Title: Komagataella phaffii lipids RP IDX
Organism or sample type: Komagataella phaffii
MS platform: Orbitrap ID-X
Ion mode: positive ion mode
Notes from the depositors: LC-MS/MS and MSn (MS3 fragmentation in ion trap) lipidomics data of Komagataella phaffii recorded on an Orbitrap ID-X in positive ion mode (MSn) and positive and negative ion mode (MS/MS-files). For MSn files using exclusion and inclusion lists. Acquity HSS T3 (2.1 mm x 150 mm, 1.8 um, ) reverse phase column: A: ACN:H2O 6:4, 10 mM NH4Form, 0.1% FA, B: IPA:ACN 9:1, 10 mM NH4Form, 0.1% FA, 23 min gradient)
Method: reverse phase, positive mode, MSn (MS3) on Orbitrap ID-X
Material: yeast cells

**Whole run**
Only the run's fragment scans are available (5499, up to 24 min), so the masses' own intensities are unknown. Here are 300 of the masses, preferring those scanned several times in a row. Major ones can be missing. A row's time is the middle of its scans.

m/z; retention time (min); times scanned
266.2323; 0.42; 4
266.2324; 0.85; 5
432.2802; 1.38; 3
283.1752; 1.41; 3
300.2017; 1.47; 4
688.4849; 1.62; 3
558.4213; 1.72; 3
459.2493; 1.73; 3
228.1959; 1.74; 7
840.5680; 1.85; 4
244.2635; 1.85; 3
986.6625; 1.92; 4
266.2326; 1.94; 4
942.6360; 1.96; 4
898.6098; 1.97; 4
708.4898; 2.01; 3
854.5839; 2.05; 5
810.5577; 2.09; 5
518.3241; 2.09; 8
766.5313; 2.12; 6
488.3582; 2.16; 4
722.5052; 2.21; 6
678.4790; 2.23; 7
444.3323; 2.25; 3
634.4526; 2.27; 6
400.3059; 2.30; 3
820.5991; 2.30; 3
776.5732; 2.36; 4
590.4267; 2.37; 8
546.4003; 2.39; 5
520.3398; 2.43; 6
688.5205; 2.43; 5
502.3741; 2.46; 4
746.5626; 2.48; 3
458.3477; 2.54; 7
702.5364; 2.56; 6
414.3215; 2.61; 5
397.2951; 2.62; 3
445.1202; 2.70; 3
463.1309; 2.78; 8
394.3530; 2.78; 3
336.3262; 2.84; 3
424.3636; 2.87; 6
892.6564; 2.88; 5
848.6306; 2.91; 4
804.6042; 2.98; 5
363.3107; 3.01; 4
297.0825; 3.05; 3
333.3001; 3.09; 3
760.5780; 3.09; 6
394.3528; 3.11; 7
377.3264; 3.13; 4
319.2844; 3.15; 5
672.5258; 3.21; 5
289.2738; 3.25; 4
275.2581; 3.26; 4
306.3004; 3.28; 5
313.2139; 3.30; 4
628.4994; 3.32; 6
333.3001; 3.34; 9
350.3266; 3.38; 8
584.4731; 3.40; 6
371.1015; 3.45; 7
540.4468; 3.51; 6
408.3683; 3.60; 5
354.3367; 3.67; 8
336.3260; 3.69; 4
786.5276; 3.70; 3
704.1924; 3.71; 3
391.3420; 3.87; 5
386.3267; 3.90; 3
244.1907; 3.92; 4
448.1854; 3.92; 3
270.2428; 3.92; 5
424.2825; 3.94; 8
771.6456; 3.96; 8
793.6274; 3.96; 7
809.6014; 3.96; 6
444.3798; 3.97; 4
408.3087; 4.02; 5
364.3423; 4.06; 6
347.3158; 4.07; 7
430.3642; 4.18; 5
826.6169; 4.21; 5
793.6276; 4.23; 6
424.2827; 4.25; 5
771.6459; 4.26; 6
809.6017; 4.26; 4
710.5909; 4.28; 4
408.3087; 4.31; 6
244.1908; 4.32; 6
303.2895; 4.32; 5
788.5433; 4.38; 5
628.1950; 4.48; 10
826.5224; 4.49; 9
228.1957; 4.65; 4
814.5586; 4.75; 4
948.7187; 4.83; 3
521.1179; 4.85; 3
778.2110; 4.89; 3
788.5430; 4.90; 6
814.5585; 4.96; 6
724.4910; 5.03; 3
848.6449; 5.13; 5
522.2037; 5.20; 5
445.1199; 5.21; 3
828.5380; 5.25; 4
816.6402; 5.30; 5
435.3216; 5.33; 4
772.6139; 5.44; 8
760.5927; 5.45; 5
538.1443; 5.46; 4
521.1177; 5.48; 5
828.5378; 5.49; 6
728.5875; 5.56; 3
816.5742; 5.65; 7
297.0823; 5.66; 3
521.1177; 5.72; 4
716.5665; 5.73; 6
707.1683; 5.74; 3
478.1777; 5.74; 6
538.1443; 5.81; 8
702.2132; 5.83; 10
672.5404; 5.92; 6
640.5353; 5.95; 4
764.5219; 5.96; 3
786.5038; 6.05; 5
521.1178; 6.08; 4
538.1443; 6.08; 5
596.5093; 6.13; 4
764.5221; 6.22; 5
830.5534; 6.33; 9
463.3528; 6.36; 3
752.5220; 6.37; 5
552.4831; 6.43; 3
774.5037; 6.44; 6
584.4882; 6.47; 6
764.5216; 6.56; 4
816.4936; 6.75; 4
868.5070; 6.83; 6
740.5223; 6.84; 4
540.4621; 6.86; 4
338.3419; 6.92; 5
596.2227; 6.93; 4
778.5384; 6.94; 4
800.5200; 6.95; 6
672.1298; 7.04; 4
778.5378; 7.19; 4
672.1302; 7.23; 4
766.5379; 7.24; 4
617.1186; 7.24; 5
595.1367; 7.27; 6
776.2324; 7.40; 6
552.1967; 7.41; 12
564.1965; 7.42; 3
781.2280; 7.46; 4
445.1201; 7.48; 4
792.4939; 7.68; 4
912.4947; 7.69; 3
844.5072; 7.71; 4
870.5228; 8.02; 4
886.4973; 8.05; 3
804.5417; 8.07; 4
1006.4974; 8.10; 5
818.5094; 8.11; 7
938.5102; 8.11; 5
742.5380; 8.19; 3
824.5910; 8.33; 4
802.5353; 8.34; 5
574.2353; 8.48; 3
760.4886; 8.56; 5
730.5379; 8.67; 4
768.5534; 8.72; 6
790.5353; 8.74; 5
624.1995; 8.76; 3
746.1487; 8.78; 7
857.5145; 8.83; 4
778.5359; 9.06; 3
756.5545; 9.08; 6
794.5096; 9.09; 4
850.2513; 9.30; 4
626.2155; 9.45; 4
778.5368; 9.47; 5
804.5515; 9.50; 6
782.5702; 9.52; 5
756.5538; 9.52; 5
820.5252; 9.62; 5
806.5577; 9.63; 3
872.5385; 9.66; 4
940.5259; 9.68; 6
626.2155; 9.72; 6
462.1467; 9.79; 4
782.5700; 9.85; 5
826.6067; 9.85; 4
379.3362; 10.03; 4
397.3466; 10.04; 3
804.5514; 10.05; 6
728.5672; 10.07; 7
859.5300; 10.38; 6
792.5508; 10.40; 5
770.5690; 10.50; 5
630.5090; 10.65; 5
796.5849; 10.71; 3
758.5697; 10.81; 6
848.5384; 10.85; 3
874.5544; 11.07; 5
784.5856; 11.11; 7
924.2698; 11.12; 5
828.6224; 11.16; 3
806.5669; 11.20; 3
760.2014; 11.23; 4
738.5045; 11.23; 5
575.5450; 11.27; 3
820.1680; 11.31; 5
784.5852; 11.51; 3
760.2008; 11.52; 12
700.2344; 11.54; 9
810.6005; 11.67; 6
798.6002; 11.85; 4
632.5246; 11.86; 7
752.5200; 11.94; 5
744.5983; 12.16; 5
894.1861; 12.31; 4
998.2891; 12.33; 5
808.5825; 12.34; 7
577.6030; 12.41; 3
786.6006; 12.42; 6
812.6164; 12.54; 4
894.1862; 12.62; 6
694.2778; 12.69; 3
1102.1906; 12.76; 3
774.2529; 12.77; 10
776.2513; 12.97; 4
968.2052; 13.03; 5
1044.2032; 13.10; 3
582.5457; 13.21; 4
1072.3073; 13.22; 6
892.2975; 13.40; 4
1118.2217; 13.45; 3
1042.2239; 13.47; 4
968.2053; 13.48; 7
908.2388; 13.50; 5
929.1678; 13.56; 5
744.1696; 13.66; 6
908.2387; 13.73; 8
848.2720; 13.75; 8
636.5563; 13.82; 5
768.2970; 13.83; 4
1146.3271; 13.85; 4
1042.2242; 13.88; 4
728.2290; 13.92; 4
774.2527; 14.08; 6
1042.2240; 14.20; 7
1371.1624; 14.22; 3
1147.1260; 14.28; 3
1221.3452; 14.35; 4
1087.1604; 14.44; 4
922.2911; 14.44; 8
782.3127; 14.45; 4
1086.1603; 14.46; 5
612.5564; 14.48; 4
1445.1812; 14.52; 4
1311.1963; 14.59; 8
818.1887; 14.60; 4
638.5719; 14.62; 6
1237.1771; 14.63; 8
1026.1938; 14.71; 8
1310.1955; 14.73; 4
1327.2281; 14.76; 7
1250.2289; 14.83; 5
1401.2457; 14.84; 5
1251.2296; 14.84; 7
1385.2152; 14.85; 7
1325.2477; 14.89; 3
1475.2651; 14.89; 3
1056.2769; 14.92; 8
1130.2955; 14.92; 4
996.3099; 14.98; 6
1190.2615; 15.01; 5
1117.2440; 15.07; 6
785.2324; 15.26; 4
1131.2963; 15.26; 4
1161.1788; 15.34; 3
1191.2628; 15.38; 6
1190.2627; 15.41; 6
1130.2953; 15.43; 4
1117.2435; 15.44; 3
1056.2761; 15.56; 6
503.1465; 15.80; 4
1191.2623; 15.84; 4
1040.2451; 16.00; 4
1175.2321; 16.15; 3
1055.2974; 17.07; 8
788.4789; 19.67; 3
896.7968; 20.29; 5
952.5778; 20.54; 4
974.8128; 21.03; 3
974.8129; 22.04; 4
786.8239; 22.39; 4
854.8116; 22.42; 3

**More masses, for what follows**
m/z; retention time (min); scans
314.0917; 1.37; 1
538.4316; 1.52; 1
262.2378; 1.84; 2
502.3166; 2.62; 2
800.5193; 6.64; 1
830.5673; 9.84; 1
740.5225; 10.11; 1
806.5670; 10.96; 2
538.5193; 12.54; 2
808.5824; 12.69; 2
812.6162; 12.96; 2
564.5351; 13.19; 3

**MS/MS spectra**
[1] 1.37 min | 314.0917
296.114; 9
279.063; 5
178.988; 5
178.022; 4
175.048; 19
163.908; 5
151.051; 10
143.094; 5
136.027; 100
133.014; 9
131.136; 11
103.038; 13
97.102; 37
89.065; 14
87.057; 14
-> [M+H]+ of C11H15N5O4S; best candidate, uncertain: 5'-Deoxy-5'-(methylsulfinyl)adenosine, C[S+]([O-])CC1OC(n2cnc3c(N)ncnc32)C(O)C1O. Likely class: 5'-deoxyribonucleosides. This scan alone may not settle the call.
Peaks: m/z 175.048 C7H5N5O+•; m/z 136.027 C6H4N2O2+•; m/z 103.038 C4H7O3+
Possible structures for C11H15N5O4S [M+H]+ (probability): 5'-Deoxy-5'-(methylsulfinyl)adenosine, C[S+]([O-])CC1OC(n2cnc3c(N)ncnc32)C(O)C1O, p=67%; something else, p=33%

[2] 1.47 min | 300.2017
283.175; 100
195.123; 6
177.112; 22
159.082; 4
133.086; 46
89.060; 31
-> C12H26O7, seen as [M+NH4]+; assigned to Hexaethylene glycol, OCCOCCOCCOCCOCCOCCO. Likely class: Organooxygen compounds.
Peaks: m/z 283.175 C12H27O7+ loss of NH3; m/z 195.123 C8H19O5+ (piece *OCCOCCOCCOCCO); m/z 133.086 C6H13O3+ (piece *CCOCCOCCO); m/z 89.060 C4H9O2+ (piece *CCOCCO)
Possible structures for C12H26O7 [M+NH4]+ (probability): Hexaethylene glycol, OCCOCCOCCOCCOCCOCCO, p=93%; something else, p=7%

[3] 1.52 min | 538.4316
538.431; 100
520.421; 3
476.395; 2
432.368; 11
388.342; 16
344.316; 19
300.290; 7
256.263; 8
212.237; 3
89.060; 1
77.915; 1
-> Likely CCCCCCCCCCCCN(CCOCCOCCOCCO)CCOCCOCCOCCO or a close isomer (C28H59NO8, [M+H]+).
Peaks: m/z 538.431 precursor; m/z 520.421 C28H58NO7+ loss of H2O; m/z 476.395 C26H54NO6+ loss of C2H6O2; m/z 432.368 C24H50NO5+ loss of C4H10O3; m/z 388.342 C22H46NO4+ loss of C6H14O4; m/z 344.316 C20H42NO3+ loss of C8H18O5; m/z 300.290 C18H38NO2+; m/z 256.263 C16H34NO+; m/z 212.237 C14H30N+

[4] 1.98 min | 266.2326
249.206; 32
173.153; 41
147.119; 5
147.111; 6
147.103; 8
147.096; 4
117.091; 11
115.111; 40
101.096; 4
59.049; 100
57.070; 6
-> Tentatively Tri(propylene glycol) butyl ether, CCCCOCC(C)OCC(C)OCC(C)O or a related isomer (C13H28O4, [M+NH4]+). Likely class: Organooxygen compounds.
Peaks: m/z 249.206 C13H29O4+ loss of NH3; m/z 173.153 C10H21O2+; m/z 117.091 C6H13O2+; m/z 115.111 C7H15O+; m/z 101.096 C6H13O+; m/z 59.049 C3H7O+; m/z 57.070 C4H9+
Possible structures for C13H28O4 [M+NH4]+ (probability): Tri(propylene glycol) butyl ether, CCCCOCC(C)OCC(C)OCC(C)O, p=37%; 3-[3-(3-butoxypropoxy)propoxy]propan-1-ol, CCCCOCCCOCCCOCCCO, p=14%; something else, p=49%

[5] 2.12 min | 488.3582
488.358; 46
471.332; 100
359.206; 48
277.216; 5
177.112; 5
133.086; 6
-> Likely CC(C)(C)CC(C)(C)c1ccc(OCCOCCOCCOCCOCCOCCO)cc1 (C26H46O7, [M+NH4]+). Likely class: Benzene and substituted derivatives.
Peaks: m/z 488.358 precursor; m/z 471.332 C26H47O7+ loss of NH3; m/z 359.206 C18H31O7+ (piece *c1ccc(OCCOCCOCCOCCOCCOCCO)cc1)
Possible structures for C26H46O7 [M+NH4]+ (probability): CC(C)(C)CC(C)(C)c1ccc(OCCOCCOCCOCCOCCOCCO)cc1, p=78%; something else, p=22%

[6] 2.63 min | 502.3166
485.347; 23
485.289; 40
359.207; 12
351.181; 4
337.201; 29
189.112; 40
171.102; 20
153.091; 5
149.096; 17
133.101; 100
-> [M+NH4]+ of C29H40O6; best candidate, uncertain: CCCc1ccc(C2OC(C(O)CO)C3OC(c4ccc(CCC)cc4)OC(CCC)C3O2)cc1.
Peaks: m/z 485.289 C29H41O6+ loss of NH3; m/z 337.201 C19H29O5+ loss of C10H15NO; m/z 189.112 C9H17O4+; m/z 171.102 C9H15O3+; m/z 153.091 C9H13O2+; m/z 149.096 C10H13O+; m/z 133.101 C10H13+
Possible structures for C29H40O6 [M+NH4]+ (probability): CCCc1ccc(C2OC(C(O)CO)C3OC(c4ccc(CCC)cc4)OC(CCC)C3O2)cc1, p=59%; something else, p=41%

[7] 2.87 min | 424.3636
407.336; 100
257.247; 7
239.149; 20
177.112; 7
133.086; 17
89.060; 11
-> Likely Laureth-5, CCCCCCCCCCCCOCCOCCOCCOCCOCCO or a close isomer (C22H46O6, [M+NH4]+). Likely class: Organooxygen compounds.
Peaks: m/z 407.336 C22H47O6+ loss of NH3; m/z 239.149 C10H23O6+ loss of C12H27N

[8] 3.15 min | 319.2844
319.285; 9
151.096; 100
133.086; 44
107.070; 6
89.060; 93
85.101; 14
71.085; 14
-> Putatively Triethylene Glycol Monododecyl Ether (C18H38O4, [M+H]+): CCCCCCCCCCCCOCCOCCOCCO Chain, branch and double-bond positions are not determined.
Peaks: m/z 319.285 precursor; m/z 151.096 C6H15O4+ loss of C12H24; m/z 107.070 C4H11O3+; m/z 85.101 C6H13+; m/z 71.085 C5H11+

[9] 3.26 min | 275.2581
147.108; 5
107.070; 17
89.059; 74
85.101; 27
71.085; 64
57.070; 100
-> Likely 2-(2-dodecoxyethoxy)ethanol, CCCCCCCCCCCCOCCOCCO or a close isomer (C16H34O3, [M+H]+). Likely class: Organooxygen compounds.
Peaks: m/z 107.070 C4H11O3+ loss of C12H24; m/z 85.101 C6H13+ loss of C10H22O3; m/z 71.085 C5H11+; m/z 57.070 C4H9+

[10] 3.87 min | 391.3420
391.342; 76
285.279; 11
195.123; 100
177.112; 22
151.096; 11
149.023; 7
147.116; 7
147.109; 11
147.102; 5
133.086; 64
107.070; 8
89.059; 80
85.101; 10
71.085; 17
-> Likely 2-[2-[2-(2-tetradecoxyethoxy)ethoxy]ethoxy]ethanol, CCCCCCCCCCCCCCOCCOCCOCCOCCO or a close isomer (C22H46O5, [M+H]+). Likely class: Organooxygen compounds.
Peaks: m/z 391.342 precursor; m/z 285.279 C18H37O2+ loss of C4H10O3; m/z 195.123 C8H19O5+ loss of C14H28; m/z 151.096 C6H15O4+; m/z 147.116 C11H15+; m/z 147.102 C7H15O3+; m/z 107.070 C4H11O3+; m/z 85.101 C6H13+; m/z 71.085 C5H11+

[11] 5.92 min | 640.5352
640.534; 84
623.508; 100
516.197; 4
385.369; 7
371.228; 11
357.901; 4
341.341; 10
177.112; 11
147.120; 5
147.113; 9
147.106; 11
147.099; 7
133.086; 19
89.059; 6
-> Likely CCCCCCCCCCCCCCCCCCOCCOCCOCCOCCOCCOCCOCCOCCO or a close isomer (C34H70O9, [M+NH4]+). Likely class: Organooxygen compounds.
Peaks: m/z 640.534 precursor; m/z 623.508 C34H71O9+ loss of NH3; m/z 371.228 C16H35O9+; m/z 341.341 C22H45O2+

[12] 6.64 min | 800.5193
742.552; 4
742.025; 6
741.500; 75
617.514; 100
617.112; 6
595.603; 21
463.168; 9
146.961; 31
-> A weak lead: PC 36:6, C44H76NO8P, [M+Na]+. Another ion of the same compound would help confirm this.
Peaks: m/z 617.514 C39H69O5+ loss of C5H7NNaO3P

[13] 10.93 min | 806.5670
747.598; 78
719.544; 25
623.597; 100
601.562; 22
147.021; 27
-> Likely the lipid PC 36:3 (C44H82NO8P, [M+Na]+). Another ion of the same compound would help confirm this.
Peaks: m/z 623.597 C40H79O4+ loss of C4H3NNaO4P

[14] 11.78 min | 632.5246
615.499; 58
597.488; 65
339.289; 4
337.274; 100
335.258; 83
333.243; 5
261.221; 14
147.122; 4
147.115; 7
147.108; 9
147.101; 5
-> The fragments point to diacylglycerol: DG 18:2_18:3, C39H66O5, [M+NH4]+. Double-bond positions are not determined.
Peaks: m/z 615.499 C39H67O5+ loss of NH3; m/z 597.488 C39H65O4+ loss of H2O + NH3; m/z 339.289 C21H39O3+; m/z 337.274 C21H37O3+; m/z 335.258 C21H35O3+; m/z 261.221 C18H29O+; m/z 147.101 C7H15O3+

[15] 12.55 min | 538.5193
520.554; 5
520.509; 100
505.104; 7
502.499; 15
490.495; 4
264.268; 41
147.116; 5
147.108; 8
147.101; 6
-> A weak lead: Cer 34:1;O2, C34H67NO3, [M+H]+.
Peaks: m/z 520.509 C34H66NO2+ loss of H2O; m/z 502.499 C34H64NO+ loss of 2 H2O; m/z 264.268 C18H34N+; m/z 147.116 C11H15+; m/z 147.101 C7H15O3+

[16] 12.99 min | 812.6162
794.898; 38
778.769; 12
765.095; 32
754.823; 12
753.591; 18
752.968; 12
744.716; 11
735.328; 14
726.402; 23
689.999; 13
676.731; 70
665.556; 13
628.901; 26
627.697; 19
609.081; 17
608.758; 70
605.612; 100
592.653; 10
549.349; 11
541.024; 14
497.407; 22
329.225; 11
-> A weak lead: PC 38:3, C46H86NO8P, [M+H]+. Much of the strong signal is not assigned to this ion.

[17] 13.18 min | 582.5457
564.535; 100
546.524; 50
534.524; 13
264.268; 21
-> Lipid Cer 36:1;O3 (C36H71NO4, [M+H]+); chains and positions are not fixed.
Peaks: m/z 564.535 C36H70NO3+ loss of H2O; m/z 546.524 C36H68NO2+ loss of 2 H2O; m/z 534.524 C35H68NO2+ loss of CH4O2; m/z 264.268 C18H34N+

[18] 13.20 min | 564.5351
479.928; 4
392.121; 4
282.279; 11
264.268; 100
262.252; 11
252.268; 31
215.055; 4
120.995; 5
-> Appears at about the same time as scan 17, and the two masses fit one molecule, C36H71NO4, as [M+H]+ there and [M+H-H2O]+ here. Going by this scan only: Cer 18:1;O2/18:1, C36H69NO3, [M+H]+; ceramide by its class-specific fragments.
Peaks: m/z 282.279 C18H36NO+; m/z 264.268 C18H34N+; m/z 262.252 C18H32N+; m/z 252.268 C17H34N+

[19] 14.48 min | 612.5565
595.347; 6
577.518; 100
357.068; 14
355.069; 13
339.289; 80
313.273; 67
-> [M+NH4]+ of DG 16:0_18:1, C37H70O5 (rule-based lipid annotation). Double-bond positions are not determined.
Peaks: m/z 577.518 C37H69O4+ loss of H2O + NH3; m/z 339.289 C21H39O3+; m/z 313.273 C19H37O3+

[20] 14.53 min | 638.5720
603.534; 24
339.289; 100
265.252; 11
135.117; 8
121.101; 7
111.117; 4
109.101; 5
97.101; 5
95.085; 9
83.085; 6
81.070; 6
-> [M+NH4]+ of DG 18:1_18:1, C39H72O5 (rule-based lipid annotation). Chain lengths come from the fragments; sn-positions and double-bond positions are open.
Peaks: m/z 603.534 C39H71O4+ loss of H2O + NH3; m/z 339.289 C21H39O3+; m/z 265.252 C18H33O+; m/z 135.117 C10H15+; m/z 121.101 C9H13+; m/z 111.117 C8H15+; m/z 109.101 C8H13+; m/z 97.101 C7H13+; m/z 95.085 C7H11+; m/z 83.085 C6H11+; m/z 81.070 C6H9+

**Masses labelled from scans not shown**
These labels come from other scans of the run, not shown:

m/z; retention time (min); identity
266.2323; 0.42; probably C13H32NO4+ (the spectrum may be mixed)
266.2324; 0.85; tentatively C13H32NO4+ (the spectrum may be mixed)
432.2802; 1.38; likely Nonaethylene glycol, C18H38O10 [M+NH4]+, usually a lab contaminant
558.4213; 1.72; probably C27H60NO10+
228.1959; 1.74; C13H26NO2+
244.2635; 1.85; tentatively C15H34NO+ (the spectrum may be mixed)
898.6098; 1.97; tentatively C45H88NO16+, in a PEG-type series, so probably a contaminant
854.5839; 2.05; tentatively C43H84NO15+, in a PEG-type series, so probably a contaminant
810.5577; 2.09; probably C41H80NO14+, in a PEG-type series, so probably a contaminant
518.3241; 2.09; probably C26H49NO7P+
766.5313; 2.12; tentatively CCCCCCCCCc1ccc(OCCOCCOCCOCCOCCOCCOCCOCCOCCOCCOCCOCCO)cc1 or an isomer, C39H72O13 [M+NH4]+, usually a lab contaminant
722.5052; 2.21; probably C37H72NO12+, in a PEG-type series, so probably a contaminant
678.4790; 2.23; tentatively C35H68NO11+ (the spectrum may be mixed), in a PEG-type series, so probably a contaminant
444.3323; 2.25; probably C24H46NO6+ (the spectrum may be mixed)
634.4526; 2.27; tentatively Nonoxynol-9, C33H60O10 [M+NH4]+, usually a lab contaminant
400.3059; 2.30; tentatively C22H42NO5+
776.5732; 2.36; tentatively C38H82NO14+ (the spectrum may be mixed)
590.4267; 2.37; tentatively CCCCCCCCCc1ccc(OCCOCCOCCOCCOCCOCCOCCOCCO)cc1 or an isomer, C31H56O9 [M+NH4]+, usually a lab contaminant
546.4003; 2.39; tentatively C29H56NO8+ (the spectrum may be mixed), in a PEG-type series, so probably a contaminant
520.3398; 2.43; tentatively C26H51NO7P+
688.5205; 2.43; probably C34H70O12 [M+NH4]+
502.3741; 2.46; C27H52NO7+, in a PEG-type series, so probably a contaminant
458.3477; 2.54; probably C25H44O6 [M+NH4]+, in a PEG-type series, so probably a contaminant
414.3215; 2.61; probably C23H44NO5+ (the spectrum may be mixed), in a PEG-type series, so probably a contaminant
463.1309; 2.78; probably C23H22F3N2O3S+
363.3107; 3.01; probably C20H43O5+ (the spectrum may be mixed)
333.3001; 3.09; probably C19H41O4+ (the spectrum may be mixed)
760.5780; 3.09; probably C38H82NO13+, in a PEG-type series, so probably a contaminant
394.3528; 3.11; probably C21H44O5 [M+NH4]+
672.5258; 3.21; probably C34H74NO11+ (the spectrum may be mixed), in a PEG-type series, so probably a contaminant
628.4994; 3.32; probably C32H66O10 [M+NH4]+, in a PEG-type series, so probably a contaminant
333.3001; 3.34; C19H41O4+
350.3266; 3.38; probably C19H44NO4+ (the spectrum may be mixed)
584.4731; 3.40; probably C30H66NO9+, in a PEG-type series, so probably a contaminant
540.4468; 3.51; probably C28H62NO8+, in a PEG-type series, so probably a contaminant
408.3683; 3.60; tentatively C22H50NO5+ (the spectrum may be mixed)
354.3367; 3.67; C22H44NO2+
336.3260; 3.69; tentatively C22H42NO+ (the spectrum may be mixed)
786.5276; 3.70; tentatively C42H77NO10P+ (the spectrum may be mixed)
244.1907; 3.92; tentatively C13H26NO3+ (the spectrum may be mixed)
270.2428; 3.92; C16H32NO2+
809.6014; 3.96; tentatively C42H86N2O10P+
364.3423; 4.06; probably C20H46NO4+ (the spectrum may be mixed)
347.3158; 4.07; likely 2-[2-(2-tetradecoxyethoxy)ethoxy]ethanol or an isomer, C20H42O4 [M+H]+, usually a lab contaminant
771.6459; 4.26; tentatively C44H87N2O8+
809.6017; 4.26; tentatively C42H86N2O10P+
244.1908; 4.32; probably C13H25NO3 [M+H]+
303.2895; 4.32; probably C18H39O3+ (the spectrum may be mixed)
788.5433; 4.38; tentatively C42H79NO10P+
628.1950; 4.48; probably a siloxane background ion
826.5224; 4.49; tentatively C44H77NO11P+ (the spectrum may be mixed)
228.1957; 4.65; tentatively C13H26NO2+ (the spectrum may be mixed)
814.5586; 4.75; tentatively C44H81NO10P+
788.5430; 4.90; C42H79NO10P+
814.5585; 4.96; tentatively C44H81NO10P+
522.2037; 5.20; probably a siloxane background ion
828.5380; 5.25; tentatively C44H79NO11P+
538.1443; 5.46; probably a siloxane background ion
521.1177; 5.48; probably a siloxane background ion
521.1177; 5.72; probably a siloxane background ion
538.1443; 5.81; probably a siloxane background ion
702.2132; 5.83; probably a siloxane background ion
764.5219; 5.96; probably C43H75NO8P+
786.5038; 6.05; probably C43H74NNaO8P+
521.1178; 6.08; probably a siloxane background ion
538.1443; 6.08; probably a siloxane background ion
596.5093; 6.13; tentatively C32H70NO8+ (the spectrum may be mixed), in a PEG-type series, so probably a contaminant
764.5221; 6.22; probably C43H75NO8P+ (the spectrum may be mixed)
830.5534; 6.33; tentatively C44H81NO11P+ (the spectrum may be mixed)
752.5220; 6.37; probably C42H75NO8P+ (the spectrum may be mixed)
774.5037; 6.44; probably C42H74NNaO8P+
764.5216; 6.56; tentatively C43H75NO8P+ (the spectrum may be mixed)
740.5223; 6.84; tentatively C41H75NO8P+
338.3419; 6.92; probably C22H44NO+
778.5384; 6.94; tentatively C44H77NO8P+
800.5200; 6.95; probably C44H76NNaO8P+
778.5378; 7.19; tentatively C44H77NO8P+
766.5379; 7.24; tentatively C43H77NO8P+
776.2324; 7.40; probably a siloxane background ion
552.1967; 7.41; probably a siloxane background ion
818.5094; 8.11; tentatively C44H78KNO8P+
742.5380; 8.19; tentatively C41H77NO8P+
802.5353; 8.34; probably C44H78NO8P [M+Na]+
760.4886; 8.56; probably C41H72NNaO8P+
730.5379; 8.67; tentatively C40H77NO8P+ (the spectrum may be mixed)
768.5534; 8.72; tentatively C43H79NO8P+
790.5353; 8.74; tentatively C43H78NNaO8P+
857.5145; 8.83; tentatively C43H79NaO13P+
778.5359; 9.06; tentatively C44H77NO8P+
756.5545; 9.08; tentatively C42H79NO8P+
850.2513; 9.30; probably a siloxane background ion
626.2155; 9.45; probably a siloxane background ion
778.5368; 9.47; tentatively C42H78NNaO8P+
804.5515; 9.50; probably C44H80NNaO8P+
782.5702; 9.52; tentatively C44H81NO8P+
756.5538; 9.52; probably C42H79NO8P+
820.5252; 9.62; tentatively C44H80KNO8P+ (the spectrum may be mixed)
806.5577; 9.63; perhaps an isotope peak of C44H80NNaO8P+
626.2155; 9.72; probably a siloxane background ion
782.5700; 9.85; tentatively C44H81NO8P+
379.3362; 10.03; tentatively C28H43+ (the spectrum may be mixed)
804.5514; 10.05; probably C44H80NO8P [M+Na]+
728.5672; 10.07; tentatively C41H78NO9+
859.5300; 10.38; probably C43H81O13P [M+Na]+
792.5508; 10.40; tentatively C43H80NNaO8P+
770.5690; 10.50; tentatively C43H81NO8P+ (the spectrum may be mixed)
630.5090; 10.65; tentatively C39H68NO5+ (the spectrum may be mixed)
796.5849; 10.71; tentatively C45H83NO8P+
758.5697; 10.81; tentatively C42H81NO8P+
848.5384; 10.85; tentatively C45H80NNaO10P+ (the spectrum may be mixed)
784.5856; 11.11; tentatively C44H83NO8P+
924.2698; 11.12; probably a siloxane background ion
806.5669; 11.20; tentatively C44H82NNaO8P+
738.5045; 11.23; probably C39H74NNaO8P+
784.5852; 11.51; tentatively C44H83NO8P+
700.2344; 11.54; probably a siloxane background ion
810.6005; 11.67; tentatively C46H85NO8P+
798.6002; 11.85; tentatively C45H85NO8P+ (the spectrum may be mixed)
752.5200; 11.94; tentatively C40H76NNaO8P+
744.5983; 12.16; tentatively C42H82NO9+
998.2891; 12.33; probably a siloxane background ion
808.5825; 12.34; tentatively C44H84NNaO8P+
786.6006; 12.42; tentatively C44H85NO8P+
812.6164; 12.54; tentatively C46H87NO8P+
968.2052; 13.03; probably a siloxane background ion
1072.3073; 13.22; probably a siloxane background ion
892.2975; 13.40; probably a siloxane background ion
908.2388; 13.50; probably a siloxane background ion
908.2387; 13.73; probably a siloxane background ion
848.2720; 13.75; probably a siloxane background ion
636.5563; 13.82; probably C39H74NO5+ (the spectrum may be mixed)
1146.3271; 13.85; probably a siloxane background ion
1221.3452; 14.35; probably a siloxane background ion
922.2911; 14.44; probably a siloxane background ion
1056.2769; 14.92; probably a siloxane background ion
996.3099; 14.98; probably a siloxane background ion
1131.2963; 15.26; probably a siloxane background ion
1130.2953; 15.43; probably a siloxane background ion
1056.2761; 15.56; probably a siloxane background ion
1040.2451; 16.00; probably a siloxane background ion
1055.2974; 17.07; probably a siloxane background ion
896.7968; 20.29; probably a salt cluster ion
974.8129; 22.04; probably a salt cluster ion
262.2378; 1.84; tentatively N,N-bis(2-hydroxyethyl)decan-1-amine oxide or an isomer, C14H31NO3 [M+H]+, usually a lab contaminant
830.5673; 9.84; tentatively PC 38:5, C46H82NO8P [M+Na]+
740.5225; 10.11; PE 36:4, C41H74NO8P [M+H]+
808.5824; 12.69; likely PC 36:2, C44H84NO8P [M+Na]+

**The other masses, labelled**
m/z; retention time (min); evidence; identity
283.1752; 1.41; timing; probably [M+H]+ of the molecule that gives 300.2017 (Hexaethylene glycol), usually a lab contaminant
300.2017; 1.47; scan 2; Hexaethylene glycol, C12H26O7 [M+NH4]+, usually a lab contaminant
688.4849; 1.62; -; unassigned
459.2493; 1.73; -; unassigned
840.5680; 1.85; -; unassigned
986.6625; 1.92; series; probably a PEG-type polymer or detergent, in a series 44.026 Da apart in neutral mass
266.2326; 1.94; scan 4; tentatively Tri(propylene glycol) butyl ether or an isomer, C13H28O4 [M+NH4]+, usually a lab contaminant
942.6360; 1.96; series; probably a PEG-type polymer or detergent, in a series 44.026 Da apart in neutral mass
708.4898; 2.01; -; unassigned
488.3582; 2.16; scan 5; likely CC(C)(C)CC(C)(C)c1ccc(OCCOCCOCCOCCOCCOCCO)cc1, C26H46O7 [M+NH4]+, usually a lab contaminant
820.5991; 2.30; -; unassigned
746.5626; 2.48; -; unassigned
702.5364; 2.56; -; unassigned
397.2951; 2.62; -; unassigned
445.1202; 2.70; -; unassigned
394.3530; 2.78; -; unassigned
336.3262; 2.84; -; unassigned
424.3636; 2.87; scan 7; likely Laureth-5 or an isomer, C22H46O6 [M+NH4]+, usually a lab contaminant
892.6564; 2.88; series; probably a PEG-type polymer or detergent, in a series 44.026 Da apart in neutral mass
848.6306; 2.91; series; probably a PEG-type polymer or detergent, in a series 44.026 Da apart in neutral mass
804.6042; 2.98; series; probably a PEG-type polymer or detergent, in a series 44.026 Da apart in neutral mass
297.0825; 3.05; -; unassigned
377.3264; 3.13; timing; probably [M+H]+ of the molecule that gives 394.3528 (C21H44O5)
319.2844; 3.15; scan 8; putatively Triethylene Glycol Monododecyl Ether or an isomer, C18H38O4 [M+H]+, usually a lab contaminant
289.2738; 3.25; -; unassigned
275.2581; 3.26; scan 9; likely 2-(2-dodecoxyethoxy)ethanol or an isomer, C16H34O3 [M+H]+, usually a lab contaminant
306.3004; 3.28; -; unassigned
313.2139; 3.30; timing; probably [M+K]+ of the molecule that gives 275.2581 (likely 2-(2-dodecoxyethoxy)ethanol or an isomer), usually a lab contaminant
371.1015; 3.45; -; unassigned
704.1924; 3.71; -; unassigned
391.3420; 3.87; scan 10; likely 2-[2-[2-(2-tetradecoxyethoxy)ethoxy]ethoxy]ethanol or an isomer, C22H46O5 [M+H]+, usually a lab contaminant
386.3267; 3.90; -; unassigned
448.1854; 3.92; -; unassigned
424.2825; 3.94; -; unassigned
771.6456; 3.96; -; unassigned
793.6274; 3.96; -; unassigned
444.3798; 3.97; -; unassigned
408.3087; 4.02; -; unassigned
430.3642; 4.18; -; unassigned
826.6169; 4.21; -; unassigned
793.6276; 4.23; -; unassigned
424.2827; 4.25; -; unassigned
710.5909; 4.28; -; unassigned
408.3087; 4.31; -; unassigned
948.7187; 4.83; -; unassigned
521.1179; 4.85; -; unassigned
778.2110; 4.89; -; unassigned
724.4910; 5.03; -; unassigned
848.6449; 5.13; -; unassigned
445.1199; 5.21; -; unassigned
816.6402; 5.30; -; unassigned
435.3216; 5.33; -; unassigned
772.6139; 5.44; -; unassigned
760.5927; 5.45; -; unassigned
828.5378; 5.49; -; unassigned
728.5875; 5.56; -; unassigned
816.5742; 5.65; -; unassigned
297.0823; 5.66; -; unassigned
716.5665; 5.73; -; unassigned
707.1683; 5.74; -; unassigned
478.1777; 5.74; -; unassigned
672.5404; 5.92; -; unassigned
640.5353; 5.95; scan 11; likely CCCCCCCCCCCCCCCCCCOCCOCCOCCOCCOCCOCCOCCOCCO or an isomer, C34H70O9 [M+NH4]+, usually a lab contaminant
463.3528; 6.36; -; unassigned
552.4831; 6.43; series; probably a PEG-type polymer or detergent, in a series 44.026 Da apart in neutral mass
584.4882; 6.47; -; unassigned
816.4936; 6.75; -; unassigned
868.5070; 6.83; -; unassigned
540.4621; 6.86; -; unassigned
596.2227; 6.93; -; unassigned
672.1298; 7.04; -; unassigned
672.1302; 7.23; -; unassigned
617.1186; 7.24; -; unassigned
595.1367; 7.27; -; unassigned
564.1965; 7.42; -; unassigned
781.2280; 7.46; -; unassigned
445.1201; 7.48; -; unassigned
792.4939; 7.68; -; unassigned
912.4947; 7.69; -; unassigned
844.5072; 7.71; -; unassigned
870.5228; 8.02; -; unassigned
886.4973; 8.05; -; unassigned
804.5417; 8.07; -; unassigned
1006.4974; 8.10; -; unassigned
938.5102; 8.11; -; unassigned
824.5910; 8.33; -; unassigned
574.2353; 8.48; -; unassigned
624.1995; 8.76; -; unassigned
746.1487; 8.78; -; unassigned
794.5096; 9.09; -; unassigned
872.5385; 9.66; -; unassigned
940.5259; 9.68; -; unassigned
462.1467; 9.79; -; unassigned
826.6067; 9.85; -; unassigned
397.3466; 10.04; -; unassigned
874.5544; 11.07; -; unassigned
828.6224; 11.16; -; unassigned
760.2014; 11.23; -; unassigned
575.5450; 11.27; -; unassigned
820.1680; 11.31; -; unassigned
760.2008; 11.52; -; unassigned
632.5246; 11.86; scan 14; DG 18:2_18:3, C39H66O5 [M+NH4]+
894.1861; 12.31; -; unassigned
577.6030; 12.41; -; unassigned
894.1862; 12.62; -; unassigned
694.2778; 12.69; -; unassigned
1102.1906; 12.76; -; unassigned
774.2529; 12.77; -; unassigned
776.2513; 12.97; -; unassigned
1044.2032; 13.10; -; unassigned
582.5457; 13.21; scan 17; Cer 36:1;O3, C36H71NO4 [M+H]+
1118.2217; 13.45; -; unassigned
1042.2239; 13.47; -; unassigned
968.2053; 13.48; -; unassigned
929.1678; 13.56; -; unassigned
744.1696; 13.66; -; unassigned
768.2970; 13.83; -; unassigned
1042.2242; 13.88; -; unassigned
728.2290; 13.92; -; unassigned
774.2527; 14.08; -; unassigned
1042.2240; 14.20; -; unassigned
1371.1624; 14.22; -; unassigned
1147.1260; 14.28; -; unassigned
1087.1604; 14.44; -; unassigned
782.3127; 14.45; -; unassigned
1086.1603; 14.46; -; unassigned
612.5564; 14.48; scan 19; DG 16:0_18:1, C37H70O5 [M+NH4]+
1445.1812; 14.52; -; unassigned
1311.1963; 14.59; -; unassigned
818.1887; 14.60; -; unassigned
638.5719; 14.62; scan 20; DG 18:1_18:1, C39H72O5 [M+NH4]+
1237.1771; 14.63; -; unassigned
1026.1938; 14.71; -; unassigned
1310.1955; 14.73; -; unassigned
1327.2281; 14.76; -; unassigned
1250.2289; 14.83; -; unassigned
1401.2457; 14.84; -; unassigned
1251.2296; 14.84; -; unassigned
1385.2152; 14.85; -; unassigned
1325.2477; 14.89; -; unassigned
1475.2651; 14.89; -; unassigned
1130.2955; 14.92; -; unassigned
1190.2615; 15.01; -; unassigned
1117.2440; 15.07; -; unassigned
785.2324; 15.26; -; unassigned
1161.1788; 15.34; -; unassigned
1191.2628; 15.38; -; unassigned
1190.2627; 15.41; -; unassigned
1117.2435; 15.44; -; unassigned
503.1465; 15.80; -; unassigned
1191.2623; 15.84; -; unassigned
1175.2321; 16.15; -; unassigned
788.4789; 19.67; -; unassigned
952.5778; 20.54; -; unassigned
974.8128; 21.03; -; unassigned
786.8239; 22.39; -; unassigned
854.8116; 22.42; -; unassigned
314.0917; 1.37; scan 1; tentatively 5'-Deoxy-5'-(methylsulfinyl)adenosine, C11H15N5O4S [M+H]+
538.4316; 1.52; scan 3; likely CCCCCCCCCCCCN(CCOCCOCCOCCO)CCOCCOCCOCCO or an isomer, C28H59NO8 [M+H]+, usually a lab contaminant
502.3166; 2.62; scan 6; tentatively CCCc1ccc(C2OC(C(O)CO)C3OC(c4ccc(CCC)cc4)OC(CCC)C3O2)cc1, C29H40O6 [M+NH4]+
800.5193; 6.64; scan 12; tentatively PC 36:6, C44H76NO8P [M+Na]+
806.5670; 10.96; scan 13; likely PC 36:3, C44H82NO8P [M+Na]+
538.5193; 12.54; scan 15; tentatively Cer 34:1;O2, C34H67NO3 [M+H]+
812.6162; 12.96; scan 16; tentatively PC 38:3, C46H86NO8P [M+H]+ (the spectrum may be mixed)
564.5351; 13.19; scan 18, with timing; Cer 18:1;O2/18:1, C36H69NO3 [M+H]+, though it may just be [M+H-H2O]+ of the molecule that gives 582.5457 (Cer 36:1;O3)

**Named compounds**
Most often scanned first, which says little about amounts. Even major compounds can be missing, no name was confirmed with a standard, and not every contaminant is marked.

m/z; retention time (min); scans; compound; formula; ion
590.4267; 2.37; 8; tentatively CCCCCCCCCc1ccc(OCCOCCOCCOCCOCCOCCOCCOCCO)cc1 or an isomer, usually a lab contaminant; C31H56O9; [M+NH4]+
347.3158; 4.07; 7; likely 2-[2-(2-tetradecoxyethoxy)ethoxy]ethanol or an isomer, usually a lab contaminant; C20H42O4; [M+H]+
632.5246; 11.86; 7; DG 18:2_18:3; C39H66O5; [M+NH4]+
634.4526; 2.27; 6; tentatively Nonoxynol-9, usually a lab contaminant; C33H60O10; [M+NH4]+
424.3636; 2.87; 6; likely Laureth-5 or an isomer, usually a lab contaminant; C22H46O6; [M+NH4]+
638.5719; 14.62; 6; DG 18:1_18:1; C39H72O5; [M+NH4]+
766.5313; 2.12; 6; tentatively CCCCCCCCCc1ccc(OCCOCCOCCOCCOCCOCCOCCOCCOCCOCCOCCOCCO)cc1 or an isomer, usually a lab contaminant; C39H72O13; [M+NH4]+
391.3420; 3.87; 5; likely 2-[2-[2-(2-tetradecoxyethoxy)ethoxy]ethoxy]ethanol or an isomer, usually a lab contaminant; C22H46O5; [M+H]+
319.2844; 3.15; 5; putatively Triethylene Glycol Monododecyl Ether or an isomer, usually a lab contaminant; C18H38O4; [M+H]+
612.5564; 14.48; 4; DG 16:0_18:1; C37H70O5; [M+NH4]+
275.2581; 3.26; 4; likely 2-(2-dodecoxyethoxy)ethanol or an isomer, usually a lab contaminant; C16H34O3; [M+H]+
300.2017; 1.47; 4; Hexaethylene glycol, usually a lab contaminant; C12H26O7; [M+NH4]+
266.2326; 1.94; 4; tentatively Tri(propylene glycol) butyl ether or an isomer, usually a lab contaminant; C13H28O4; [M+NH4]+
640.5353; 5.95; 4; likely CCCCCCCCCCCCCCCCCCOCCOCCOCCOCCOCCOCCOCCOCCO or an isomer, usually a lab contaminant; C34H70O9; [M+NH4]+
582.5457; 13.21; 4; Cer 36:1;O3; C36H71NO4; [M+H]+
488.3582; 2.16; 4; likely CC(C)(C)CC(C)(C)c1ccc(OCCOCCOCCOCCOCCOCCO)cc1, usually a lab contaminant; C26H46O7; [M+NH4]+
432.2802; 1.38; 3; likely Nonaethylene glycol, usually a lab contaminant; C18H38O10; [M+NH4]+
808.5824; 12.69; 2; likely PC 36:2; C44H84NO8P; [M+Na]+
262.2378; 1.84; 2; tentatively N,N-bis(2-hydroxyethyl)decan-1-amine oxide or an isomer, usually a lab contaminant; C14H31NO3; [M+H]+
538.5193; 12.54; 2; tentatively Cer 34:1;O2; C34H67NO3; [M+H]+
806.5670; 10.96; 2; likely PC 36:3; C44H82NO8P; [M+Na]+
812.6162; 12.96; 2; tentatively PC 38:3 (the spectrum may be mixed); C46H86NO8P; [M+H]+
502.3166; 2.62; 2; tentatively CCCc1ccc(C2OC(C(O)CO)C3OC(c4ccc(CCC)cc4)OC(CCC)C3O2)cc1; C29H40O6; [M+NH4]+
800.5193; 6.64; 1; tentatively PC 36:6; C44H76NO8P; [M+Na]+
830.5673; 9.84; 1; tentatively PC 38:5; C46H82NO8P; [M+Na]+
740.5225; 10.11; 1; PE 36:4; C41H74NO8P; [M+H]+
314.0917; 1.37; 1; tentatively 5'-Deoxy-5'-(methylsulfinyl)adenosine; C11H15N5O4S; [M+H]+
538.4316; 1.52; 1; likely CCCCCCCCCCCCN(CCOCCOCCOCCO)CCOCCOCCOCCO or an isomer, usually a lab contaminant; C28H59NO8; [M+H]+